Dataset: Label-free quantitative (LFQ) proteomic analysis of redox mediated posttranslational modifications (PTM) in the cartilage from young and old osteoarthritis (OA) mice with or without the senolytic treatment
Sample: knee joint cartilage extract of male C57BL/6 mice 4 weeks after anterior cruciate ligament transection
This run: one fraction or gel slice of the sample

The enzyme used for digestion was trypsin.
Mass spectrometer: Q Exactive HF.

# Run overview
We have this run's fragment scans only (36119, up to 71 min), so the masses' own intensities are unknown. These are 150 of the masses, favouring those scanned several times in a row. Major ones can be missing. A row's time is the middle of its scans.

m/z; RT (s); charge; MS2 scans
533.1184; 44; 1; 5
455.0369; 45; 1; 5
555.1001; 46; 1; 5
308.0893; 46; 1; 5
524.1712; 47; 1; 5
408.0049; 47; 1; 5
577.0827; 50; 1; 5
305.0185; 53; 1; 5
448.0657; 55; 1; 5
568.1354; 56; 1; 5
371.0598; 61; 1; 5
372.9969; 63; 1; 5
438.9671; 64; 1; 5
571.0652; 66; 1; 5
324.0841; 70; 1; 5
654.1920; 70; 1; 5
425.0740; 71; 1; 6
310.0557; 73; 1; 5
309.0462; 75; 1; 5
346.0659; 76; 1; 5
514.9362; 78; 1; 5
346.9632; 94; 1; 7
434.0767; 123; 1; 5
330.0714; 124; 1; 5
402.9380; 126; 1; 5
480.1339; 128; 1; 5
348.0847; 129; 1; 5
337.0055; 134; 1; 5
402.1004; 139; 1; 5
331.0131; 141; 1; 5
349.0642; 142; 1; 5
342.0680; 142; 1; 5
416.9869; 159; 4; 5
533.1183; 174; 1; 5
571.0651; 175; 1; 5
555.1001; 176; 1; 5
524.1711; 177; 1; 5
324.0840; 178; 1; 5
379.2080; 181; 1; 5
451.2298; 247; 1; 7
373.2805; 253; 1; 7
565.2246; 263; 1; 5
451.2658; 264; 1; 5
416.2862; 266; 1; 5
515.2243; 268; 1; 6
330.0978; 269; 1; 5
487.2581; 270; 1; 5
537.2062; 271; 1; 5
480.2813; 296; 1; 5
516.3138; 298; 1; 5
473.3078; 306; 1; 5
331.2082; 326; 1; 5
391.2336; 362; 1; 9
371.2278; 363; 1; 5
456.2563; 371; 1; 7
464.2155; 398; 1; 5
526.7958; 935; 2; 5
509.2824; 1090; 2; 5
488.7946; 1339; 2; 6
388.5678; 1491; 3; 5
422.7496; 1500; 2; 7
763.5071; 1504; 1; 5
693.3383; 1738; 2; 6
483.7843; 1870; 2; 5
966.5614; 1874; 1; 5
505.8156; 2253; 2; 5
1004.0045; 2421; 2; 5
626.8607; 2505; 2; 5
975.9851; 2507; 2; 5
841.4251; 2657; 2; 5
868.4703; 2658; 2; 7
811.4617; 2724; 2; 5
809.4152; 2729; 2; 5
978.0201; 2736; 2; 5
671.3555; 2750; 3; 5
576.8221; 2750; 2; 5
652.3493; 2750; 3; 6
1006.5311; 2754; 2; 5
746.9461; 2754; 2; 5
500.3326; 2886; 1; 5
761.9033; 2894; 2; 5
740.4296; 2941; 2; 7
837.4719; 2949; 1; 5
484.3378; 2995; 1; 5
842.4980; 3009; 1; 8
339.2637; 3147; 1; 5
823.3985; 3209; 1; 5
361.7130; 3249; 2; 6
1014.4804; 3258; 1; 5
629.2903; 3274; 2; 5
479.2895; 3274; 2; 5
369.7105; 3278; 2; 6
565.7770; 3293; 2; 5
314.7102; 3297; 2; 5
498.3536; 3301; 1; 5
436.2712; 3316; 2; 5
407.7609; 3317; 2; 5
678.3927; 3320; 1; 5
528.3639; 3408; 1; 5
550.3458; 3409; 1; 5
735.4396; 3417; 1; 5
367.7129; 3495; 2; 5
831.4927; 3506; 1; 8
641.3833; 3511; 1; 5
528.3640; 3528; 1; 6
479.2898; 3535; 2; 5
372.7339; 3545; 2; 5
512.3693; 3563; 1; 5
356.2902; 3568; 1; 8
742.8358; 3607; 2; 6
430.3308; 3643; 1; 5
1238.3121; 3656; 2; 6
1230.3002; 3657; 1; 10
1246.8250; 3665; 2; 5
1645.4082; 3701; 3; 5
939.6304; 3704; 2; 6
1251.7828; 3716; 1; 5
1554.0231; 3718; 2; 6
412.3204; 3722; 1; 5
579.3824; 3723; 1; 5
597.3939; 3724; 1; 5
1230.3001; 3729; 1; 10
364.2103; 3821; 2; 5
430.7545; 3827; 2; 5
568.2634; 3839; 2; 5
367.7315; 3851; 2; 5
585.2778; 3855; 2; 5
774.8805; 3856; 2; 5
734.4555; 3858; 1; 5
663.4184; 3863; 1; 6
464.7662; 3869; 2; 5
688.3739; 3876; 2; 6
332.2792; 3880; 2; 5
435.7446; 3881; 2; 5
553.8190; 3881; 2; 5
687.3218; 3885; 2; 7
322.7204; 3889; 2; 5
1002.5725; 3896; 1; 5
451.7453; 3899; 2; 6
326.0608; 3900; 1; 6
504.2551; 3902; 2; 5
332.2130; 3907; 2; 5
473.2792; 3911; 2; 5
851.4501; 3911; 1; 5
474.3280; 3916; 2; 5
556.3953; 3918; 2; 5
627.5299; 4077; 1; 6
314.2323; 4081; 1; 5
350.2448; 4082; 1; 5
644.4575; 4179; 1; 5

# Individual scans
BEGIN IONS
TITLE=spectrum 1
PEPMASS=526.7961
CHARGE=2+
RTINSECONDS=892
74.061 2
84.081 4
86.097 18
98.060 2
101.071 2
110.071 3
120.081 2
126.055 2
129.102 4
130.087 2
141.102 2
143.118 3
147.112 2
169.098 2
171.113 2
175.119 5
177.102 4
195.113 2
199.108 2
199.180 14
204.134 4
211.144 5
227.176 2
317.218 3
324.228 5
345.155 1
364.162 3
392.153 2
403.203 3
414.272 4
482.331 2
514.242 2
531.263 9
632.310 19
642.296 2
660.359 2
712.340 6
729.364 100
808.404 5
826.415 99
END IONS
Annotation: y1+ 175.119, y3+ 403.203, y4+ 531.263, y5+ 632.310, y6+ 729.364, y7+ 826.415, b2+ 227.176, b3+ 324.228, y4-NH3+ 514.242, y6-NH3+ 712.340, y7-H2O+ 808.404, a2+ 199.180, int(PT-CO) 171.113, int(PP) 195.113, int(PT) 199.108, int(LP) 211.144, Imm-T 74.061, Imm-L/I 86.097, Imm-Q 101.071
Rank 1: LLPPTQNNR
Reliability: 99%
Protein: Collagen alpha-1(VI) chain (Col6a1, Q04857)

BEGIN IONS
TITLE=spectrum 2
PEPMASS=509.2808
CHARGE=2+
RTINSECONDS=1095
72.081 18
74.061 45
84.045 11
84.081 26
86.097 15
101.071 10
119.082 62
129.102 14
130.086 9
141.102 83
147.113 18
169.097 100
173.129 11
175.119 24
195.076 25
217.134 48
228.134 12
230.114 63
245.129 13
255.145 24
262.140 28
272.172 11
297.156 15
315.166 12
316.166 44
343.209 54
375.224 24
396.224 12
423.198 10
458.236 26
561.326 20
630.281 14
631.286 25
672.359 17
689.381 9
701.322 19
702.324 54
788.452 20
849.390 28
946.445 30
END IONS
Annotation: y1+ 147.113, y2+ 262.140, y3+ 375.224, y5+ 561.326, y6+ 689.381, y7+ 788.452, b2+ 230.114, y1-H2O+ 129.102, y1-NH3+ 130.086, y6-NH3+ 672.359, a1+ 74.061, int(VQS-H2O) 297.156, int(VQS) 315.166, Imm-V 72.081, Imm-Q-NH3 84.045, Imm-K-NH3 84.081, Imm-L/I 86.097, Imm-Q 101.071
Rank 1: TQVQSVIDK
Reliability: 99%
Protein: Apolipoprotein A-I (Apoa1, Q00623)

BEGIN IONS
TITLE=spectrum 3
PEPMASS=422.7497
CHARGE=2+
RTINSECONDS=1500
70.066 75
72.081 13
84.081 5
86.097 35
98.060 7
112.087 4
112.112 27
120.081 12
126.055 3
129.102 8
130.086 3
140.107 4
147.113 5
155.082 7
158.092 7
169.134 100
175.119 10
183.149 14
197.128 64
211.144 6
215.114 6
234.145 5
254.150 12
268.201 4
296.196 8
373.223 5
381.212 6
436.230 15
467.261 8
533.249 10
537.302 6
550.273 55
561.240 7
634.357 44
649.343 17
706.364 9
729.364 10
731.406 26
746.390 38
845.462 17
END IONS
Annotation: y1+ 147.113, y2+ 234.145, y3+ 381.212, y5+ 537.302, y6+ 634.357, y7+ 731.406, b2+ 211.144, y1-H2O+ 129.102, y1-NH3+ 130.086, a2+ 183.149, int(PGV) 254.150, Imm-P 70.066, Imm-V 72.081, Imm-K-NH3 84.081, Imm-L/I 86.097, Imm-F 120.081
Rank 1: IPPGVFSK
Reliability: 99%
Protein: Prolargin (Prelp, Q9JK53)

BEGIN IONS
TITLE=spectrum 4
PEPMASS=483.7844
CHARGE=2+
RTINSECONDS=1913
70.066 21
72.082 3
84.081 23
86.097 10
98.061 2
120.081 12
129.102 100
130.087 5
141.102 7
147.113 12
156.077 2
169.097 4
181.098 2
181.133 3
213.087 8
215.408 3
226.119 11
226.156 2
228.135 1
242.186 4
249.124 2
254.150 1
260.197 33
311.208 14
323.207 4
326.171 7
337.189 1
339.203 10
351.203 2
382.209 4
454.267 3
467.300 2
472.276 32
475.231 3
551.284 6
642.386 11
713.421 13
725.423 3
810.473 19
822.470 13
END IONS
Annotation: y1+ 147.113, y2+ 260.197, y4+ 472.276, y6+ 642.386, y7+ 713.421, y8+ 810.473, b2+ 254.150, b4+ 382.209, y1-NH3+ 130.087, y2-H2O+ 242.186, y4-H2O+ 454.267, a1+ 129.102, a2+ 226.156, int(PA-CO) 141.102, int(PA) 169.097, int(PD) 213.087, int(PAG) 226.119, int(LPD) 326.171, int(PAGL) 339.203, int(PAGLPD) 551.284, Imm-P 70.066, Imm-V 72.082, Imm-K-NH3 84.081, Imm-L/I 86.097
Rank 1: [+57.0215]-VPAGLPDLK
Reliability: 90%
Protein: Biglycan (Bgn, P28653)

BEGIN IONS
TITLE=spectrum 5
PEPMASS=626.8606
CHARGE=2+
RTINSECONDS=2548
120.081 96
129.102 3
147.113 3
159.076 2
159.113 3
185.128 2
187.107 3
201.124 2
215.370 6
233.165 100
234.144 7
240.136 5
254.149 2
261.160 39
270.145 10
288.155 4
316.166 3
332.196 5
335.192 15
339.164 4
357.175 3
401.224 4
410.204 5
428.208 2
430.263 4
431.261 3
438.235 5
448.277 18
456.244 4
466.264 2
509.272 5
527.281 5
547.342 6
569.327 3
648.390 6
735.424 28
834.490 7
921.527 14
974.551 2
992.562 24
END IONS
Annotation: y1+ 147.113, y2+ 234.144, y3+ 335.192, y4+ 448.277, y5+ 547.342, y6+ 648.390, y7+ 735.424, y8+ 834.490, y9+ 921.527, y10+ 992.562, b2+ 261.160, b3+ 332.196, y1-H2O+ 129.102, y4-H2O+ 430.263, y10-H2O+ 974.551, b4-H2O+ 401.224, a2+ 233.165, int(AS) 159.076, int(SV-CO) 159.113, int(LA) 185.128, int(SV) 187.107, int(TV) 201.124, int(VST-H2O) 270.145, int(VST) 288.155, Imm-F 120.081
Rank 1: FLASVSTVLTSK
Reliability: 50%
Other possibilities: FIASVSTVLTSK (confidence 50%)
Leucine and isoleucine cannot be told apart here.
Protein: Hemoglobin subunit alpha (Hba, P01942) (or a close relative)

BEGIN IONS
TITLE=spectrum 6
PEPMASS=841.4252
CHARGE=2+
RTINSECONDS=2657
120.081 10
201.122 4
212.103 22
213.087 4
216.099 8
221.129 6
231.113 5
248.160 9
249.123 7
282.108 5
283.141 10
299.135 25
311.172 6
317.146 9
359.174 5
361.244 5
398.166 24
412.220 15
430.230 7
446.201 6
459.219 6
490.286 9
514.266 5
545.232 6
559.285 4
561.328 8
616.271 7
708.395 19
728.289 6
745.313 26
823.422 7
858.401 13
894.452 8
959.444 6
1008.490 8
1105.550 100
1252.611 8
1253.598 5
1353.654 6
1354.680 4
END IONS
Annotation: y2+ 248.160, y3+ 361.244, y4+ 490.286, y5+ 561.328, y6+ 708.395, y7+ 823.422, y7++ 412.220, y8+ 894.452, y9+ 1008.490, y10+ 1105.550, y11+ 1252.611, y12+ 1353.654, b2+ 201.122, b4+ 430.230, b3-H2O+ 311.172, b5-H2O+ 559.285, int(PN) 212.103, int(SQ) 216.099, int(TF-CO) 221.129, int(TF-H2O) 231.113, int(TF) 249.123, int(PNA) 283.141, int(SQT-H2O) 299.135, int(SQT) 317.146, int(FPN) 359.174, int(PNAD) 398.166, int(PNADF) 545.232, int(PNADFA) 616.271, Imm-F 120.081
Rank 1: LSQTFPNADFAEITK
Reliability: 99%
Protein: Albumin (Alb, P07724)

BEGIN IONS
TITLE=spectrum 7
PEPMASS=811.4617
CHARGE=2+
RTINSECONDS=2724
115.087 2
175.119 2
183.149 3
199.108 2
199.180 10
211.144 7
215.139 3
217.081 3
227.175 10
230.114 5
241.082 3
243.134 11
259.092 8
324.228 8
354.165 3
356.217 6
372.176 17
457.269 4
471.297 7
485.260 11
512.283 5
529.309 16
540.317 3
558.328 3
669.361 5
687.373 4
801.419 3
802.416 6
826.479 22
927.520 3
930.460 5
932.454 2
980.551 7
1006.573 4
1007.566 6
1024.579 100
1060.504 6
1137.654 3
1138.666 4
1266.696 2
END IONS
Annotation: y1+ 175.119, y5+ 529.309, y8+ 826.479, y9+ 927.520, y10+ 1024.579, y11+ 1137.654, y12+ 1266.696, b2+ 227.175, b3+ 356.217, b4+ 485.260, y5-NH3+ 512.283, y10-H2O+ 1006.573, a2+ 199.180, a4+ 457.269, int(LP-CO) 183.149, int(PT) 199.108, int(LP) 211.144, int(LE-CO) 215.139, int(EE-H2O) 241.082, int(LE) 243.134, int(EE) 259.092, int(LEE-H2O) 354.165, int(LEE) 372.176, y11+ isotope 1138.666
Rank 1: ILEELPTPTVPGSLR
Reliability: 99%
Protein: CD177 antigen (Cd177, Q8R2S8)

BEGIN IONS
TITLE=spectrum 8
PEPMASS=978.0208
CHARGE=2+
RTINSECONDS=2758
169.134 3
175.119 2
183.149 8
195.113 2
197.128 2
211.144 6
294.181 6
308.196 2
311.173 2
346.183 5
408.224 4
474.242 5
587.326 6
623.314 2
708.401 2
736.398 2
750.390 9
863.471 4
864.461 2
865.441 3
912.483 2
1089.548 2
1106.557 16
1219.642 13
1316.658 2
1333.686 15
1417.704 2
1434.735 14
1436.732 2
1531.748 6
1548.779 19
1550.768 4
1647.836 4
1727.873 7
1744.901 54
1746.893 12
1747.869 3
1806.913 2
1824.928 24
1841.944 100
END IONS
Annotation: y1+ 175.119, y3+ 346.183, y4+ 474.242, y5+ 587.326, y6+ 750.390, y7+ 863.471, y9+ 1106.557, y10+ 1219.642, y11+ 1333.686, y12+ 1434.735, y13+ 1548.779, y14+ 1647.836, y15+ 1744.901, y16+ 1841.944, b2+ 211.144, b3+ 308.196, b7+ 736.398, y11-NH3+ 1316.658, y12-NH3+ 1417.704, y13-NH3+ 1531.748, y15-NH3+ 1727.873, y16-NH3+ 1824.928, a2+ 183.149, a7+ 708.401, int(PV-CO) 169.134, int(PP) 195.113, int(PV) 197.128, int(PPV) 294.181, int(PVN) 311.173, int(PPVN) 408.224, int(PPVNTN) 623.314
Rank 1: IPPVNTNLENLYLQGNR
Reliability: 99%
Protein: Fibromodulin (Fmod, P50608)

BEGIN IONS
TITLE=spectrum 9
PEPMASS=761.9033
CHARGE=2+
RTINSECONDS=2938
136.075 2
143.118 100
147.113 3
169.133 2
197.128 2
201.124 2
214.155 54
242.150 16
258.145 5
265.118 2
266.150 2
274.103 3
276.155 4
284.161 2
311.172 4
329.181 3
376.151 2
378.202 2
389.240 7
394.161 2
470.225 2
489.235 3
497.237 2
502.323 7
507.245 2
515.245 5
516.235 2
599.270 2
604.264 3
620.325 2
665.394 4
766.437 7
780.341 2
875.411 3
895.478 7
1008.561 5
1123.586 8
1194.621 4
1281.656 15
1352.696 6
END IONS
Annotation: y1+ 147.113, y2+ 276.155, y3+ 389.240, y4+ 502.323, y5+ 665.394, y6+ 766.437, y7+ 895.478, y8+ 1008.561, y9+ 1123.586, y10+ 1194.621, y11+ 1281.656, y12+ 1352.696, b2+ 242.150, b3+ 329.181, b5+ 515.245, y2-H2O+ 258.145, b3-H2O+ 311.172, b5-H2O+ 497.237, a1+ 143.118, a2+ 214.155, int(TY) 265.118, int(SAD) 274.103, int(ETY-H2O) 376.151, int(TYL) 378.202, int(ETY) 394.161, int(IETY) 507.245, Imm-Y 136.075
Rank 1: [+57.0215]-LASADIETYLLEK
Reliability: 85%
Protein: Myosin-4 (Myh4, Q5SX39) (or a close relative)

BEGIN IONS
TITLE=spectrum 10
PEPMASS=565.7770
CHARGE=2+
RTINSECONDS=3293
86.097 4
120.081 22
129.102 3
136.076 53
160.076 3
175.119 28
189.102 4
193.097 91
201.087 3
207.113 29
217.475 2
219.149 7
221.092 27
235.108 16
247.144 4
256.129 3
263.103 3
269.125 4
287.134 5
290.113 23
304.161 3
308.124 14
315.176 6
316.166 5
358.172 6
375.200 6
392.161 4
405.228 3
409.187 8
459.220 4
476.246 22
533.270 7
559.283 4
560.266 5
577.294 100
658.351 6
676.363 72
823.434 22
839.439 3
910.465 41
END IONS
Annotation: y1+ 175.119, y2+ 304.161, y3+ 375.200, y4+ 476.246, y5+ 577.294, y6+ 676.363, y7+ 823.434, y8+ 910.465, b2+ 221.092, b3+ 308.124, y2-NH3+ 287.134, y3-NH3+ 358.172, y4-NH3+ 459.220, y5-H2O+ 559.283, y5-NH3+ 560.266, y6-H2O+ 658.351, b3-H2O+ 290.113, a2+ 193.097, int(AE) 201.087, int(SF-CO) 207.113, int(FV-CO) 219.149, int(SF) 235.108, int(FV) 247.144, Imm-F 120.081, Imm-Y 136.076
Rank 1: GYSFVTTAER
Reliability: 99%
Protein: Actin, alpha skeletal muscle (Acta1, P68134) (or a close relative)

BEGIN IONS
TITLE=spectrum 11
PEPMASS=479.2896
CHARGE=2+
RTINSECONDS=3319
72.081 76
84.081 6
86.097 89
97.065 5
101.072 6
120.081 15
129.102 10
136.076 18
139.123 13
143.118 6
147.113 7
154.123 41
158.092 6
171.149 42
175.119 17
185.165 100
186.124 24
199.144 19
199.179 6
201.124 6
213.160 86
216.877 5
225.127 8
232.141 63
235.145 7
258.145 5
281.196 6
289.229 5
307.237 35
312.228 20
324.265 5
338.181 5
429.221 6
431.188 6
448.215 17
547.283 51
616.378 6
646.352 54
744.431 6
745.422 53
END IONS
Annotation: y1+ 175.119, y2+ 232.141, y4+ 448.215, y5+ 547.283, y6+ 646.352, y7+ 745.422, b2+ 213.160, b3+ 312.228, y1-NH3+ 158.092, y4-NH3+ 431.188, a2+ 185.165, int(VV-CO) 171.149, int(VV) 199.144, int(VT) 201.124, Imm-V 72.081, Imm-L/I 86.097
Rank 1: VLVVVTDGR
Reliability: 99%
Protein: Collagen alpha-1(XII) chain (Col12a1, Q60847)

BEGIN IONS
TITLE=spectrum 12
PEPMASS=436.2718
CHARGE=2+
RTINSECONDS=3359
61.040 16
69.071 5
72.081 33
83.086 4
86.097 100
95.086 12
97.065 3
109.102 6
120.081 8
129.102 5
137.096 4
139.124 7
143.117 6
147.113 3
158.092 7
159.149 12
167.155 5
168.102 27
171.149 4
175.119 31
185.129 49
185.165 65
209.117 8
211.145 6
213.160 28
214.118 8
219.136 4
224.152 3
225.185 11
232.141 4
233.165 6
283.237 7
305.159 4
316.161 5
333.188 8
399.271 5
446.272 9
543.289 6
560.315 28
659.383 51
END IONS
Annotation: y1+ 175.119, y2+ 232.141, y3+ 333.188, y4+ 446.272, y5+ 560.315, y6+ 659.383, b2+ 213.160, y1-NH3+ 158.092, y3-NH3+ 316.161, y5-NH3+ 543.289, a2+ 185.165, int(VN) 214.118, Imm-V 72.081, Imm-L/I 86.097
Rank 1: IVVNLTGR
Reliability: 99%
Protein: Small ribosomal subunit protein uS8 (Rps15a, P62245)

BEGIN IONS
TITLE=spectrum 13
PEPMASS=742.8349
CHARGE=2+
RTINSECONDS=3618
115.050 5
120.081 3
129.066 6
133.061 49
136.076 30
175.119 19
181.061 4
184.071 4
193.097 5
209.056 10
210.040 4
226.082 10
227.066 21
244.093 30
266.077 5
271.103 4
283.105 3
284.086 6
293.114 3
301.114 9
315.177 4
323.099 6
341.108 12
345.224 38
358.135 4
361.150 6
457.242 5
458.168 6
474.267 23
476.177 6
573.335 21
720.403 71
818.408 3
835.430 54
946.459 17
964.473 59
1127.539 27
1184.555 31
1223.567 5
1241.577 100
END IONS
Annotation: y1+ 175.119, y3+ 345.224, y4+ 474.267, y5+ 573.335, y6+ 720.403, y7+ 835.430, y8+ 964.473, y9+ 1127.539, y10+ 1184.555, y11+ 1241.577, b2+ 244.093, b3+ 301.114, b4+ 358.135, y4-NH3+ 457.242, y7-NH3+ 818.408, y8-H2O+ 946.459, y11-H2O+ 1223.567, b2-H2O+ 226.082, b2-NH3+ 227.066, b3-H2O+ 283.105, b3-NH3+ 284.086, b4-NH3+ 341.108, int(GG) 115.050, int(YE) 293.114, Imm-F 120.081, Imm-Y 136.076
Rank 1: DQGGYEDFVEGLR
Reliability: 99%
Protein: Myosin light chain 1/3, skeletal muscle isoform (Myl1, P05977)

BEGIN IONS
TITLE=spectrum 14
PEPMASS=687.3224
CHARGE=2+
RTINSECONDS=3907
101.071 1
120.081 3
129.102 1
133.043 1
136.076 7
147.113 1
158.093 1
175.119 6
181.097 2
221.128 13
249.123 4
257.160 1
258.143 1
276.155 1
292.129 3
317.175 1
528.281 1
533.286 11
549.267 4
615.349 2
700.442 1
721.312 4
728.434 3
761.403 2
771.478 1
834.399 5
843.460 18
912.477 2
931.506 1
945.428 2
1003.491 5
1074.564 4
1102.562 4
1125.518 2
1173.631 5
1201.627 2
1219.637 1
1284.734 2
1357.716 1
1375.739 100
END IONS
Annotation: y1+ 147.113, y2+ 276.155, y4+ 549.267, y6+ 721.312, y7+ 834.399, y9+ 1125.518, b2+ 249.123, y1-H2O+ 129.102, y2-H2O+ 258.143, y8-NH3+ 945.428, a2+ 221.128, Imm-Q 101.071, Imm-F 120.081, Imm-Y 136.076
Rank 1: TFYQIGDSWEK
Reliability: 99%
Protein: Fibronectin (Fn1, P11276)

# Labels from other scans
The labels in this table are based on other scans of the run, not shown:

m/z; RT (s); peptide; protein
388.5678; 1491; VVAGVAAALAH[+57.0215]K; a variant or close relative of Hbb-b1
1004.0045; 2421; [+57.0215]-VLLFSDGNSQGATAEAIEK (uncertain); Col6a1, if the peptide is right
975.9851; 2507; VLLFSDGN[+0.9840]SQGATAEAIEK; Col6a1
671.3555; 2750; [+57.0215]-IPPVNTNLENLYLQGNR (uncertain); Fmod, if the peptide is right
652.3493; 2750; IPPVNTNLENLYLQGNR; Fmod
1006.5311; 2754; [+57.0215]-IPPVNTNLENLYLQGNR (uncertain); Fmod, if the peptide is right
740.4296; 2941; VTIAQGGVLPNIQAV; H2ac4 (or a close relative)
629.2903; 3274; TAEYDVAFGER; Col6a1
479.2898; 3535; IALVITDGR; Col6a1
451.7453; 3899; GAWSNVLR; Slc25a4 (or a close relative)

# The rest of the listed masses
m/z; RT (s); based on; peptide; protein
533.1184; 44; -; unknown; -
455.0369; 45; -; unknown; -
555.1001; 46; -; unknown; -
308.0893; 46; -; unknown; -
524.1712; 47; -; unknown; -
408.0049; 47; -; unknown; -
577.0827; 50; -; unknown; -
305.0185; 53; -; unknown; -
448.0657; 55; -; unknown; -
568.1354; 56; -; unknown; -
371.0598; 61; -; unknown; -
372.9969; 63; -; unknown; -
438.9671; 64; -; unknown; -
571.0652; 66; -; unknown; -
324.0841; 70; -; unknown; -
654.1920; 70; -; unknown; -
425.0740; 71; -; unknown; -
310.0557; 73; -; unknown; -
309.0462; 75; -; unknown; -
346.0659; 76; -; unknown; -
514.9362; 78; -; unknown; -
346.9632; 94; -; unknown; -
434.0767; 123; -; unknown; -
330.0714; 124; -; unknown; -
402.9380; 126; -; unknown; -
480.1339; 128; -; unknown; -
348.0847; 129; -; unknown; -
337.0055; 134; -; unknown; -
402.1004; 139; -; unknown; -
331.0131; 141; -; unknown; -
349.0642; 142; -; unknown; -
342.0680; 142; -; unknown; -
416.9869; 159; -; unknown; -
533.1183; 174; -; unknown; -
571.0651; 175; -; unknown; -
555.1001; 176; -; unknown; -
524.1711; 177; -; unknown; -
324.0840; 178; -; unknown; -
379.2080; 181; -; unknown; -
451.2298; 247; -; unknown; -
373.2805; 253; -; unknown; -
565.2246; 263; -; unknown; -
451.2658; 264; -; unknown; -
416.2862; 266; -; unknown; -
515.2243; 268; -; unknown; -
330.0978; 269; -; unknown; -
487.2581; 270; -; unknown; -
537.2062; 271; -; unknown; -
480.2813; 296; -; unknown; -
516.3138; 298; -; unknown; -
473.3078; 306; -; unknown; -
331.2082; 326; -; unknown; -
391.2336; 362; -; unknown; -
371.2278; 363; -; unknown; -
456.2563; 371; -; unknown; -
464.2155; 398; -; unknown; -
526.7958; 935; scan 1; LLPPTQNNR; Col6a1
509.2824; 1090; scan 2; TQVQSVIDK; Apoa1
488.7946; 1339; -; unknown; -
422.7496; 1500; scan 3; IPPGVFSK; Prelp
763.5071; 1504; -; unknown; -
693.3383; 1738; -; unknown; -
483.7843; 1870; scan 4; [+57.0215]-VPAGLPDLK; Bgn
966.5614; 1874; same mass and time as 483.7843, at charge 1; [+57.0215]-VPAGLPDLK; Bgn
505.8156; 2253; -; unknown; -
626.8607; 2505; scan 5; FLASVSTVLTSK (I or L uncertain); Hba (or a close relative)
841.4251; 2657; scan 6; LSQTFPNADFAEITK; Alb
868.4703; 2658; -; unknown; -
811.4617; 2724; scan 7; ILEELPTPTVPGSLR; Cd177
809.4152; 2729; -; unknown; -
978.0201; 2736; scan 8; IPPVNTNLENLYLQGNR; Fmod
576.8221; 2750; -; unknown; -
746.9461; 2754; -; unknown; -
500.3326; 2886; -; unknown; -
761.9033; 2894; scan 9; [+57.0215]-LASADIETYLLEK; Myh4 (or a close relative)
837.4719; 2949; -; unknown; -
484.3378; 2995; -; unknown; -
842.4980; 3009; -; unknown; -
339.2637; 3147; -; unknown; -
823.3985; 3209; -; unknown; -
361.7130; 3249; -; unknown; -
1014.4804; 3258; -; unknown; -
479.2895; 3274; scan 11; VLVVVTDGR; Col12a1
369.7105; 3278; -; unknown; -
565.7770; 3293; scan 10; GYSFVTTAER; Acta1 (or a close relative)
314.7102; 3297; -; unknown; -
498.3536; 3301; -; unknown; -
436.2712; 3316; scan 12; IVVNLTGR; Rps15a
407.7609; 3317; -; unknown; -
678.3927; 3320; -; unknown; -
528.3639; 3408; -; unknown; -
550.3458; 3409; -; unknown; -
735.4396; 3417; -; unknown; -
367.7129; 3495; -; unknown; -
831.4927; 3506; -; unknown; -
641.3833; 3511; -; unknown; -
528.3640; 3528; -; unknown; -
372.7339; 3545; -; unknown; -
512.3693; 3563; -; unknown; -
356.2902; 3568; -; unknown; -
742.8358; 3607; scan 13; DQGGYEDFVEGLR; Myl1
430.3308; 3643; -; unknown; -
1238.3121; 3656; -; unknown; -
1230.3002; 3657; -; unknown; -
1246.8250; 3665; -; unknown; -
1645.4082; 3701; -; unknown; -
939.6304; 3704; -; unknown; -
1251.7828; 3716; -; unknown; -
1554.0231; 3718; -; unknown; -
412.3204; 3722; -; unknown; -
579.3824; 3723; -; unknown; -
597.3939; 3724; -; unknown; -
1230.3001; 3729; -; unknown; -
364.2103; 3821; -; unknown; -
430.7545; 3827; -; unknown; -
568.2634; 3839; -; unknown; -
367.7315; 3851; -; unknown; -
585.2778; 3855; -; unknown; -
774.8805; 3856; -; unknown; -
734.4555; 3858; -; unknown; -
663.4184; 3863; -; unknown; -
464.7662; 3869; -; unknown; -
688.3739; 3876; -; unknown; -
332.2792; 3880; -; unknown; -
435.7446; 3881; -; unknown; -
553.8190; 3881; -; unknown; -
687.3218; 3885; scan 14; TFYQIGDSWEK; Fn1
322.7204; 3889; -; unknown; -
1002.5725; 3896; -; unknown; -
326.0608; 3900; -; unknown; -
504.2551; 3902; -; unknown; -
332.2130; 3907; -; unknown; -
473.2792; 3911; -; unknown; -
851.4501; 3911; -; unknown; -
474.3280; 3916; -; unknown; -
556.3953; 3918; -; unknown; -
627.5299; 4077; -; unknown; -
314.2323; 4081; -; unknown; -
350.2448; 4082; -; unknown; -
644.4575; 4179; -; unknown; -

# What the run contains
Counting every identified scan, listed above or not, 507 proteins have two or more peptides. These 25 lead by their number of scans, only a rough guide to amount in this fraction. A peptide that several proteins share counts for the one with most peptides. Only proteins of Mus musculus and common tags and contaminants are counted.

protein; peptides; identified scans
Titin (Ttn, A2ASS6); 281; 366
Myosin-4 (Myh4, Q5SX39); 83; 221
Collagen alpha-3(VI) chain (Col6a3, E9PWQ3); 64; 205
Collagen alpha-1(XII) chain (Col12a1, Q60847); 59; 130
Collagen alpha-1(VI) chain (Col6a1, Q04857); 31; 106
Hemoglobin subunit beta-1 (Hbb-b1, P02088); 18; 94
Fibronectin (Fn1, P11276); 37; 85
Prolargin (Prelp, Q9JK53); 15; 84
Chitinase-like protein 3 (Chil3, O35744); 21; 82
Actin, cytoplasmic 2 (Actg1, P63260); 25; 79
Collagen alpha-2(VI) chain (Col6a2, Q02788); 22; 74
Decorin (Dcn, P28654); 15; 69
Lactotransferrin (Ltf, P08071); 29; 58
Actin, alpha skeletal muscle (Acta1, P68134); 11; 55
Myeloperoxidase (Mpo, P11247); 19; 54
Histone H4 (H4c1, P62806); 7; 52
Sarcoplasmic/endoplasmic reticulum calcium ATPase 1 (Atp2a1, Q8R429); 23; 51
Albumin (Alb, P07724); 19; 50
Fibrillin-1 (Fbn1, Q61554); 31; 49
Lumican (Lum, P51885); 10; 47
Tubulin beta-5 chain (Tubb5, P99024); 13; 43
Biglycan (Bgn, P28653); 14; 41
Fibromodulin (Fmod, P50608); 9; 41
Collagen alpha-2(I) chain (Col1a2, Q01149); 21; 39
Ferritin light chain 1 (Ftl1, P29391); 9; 37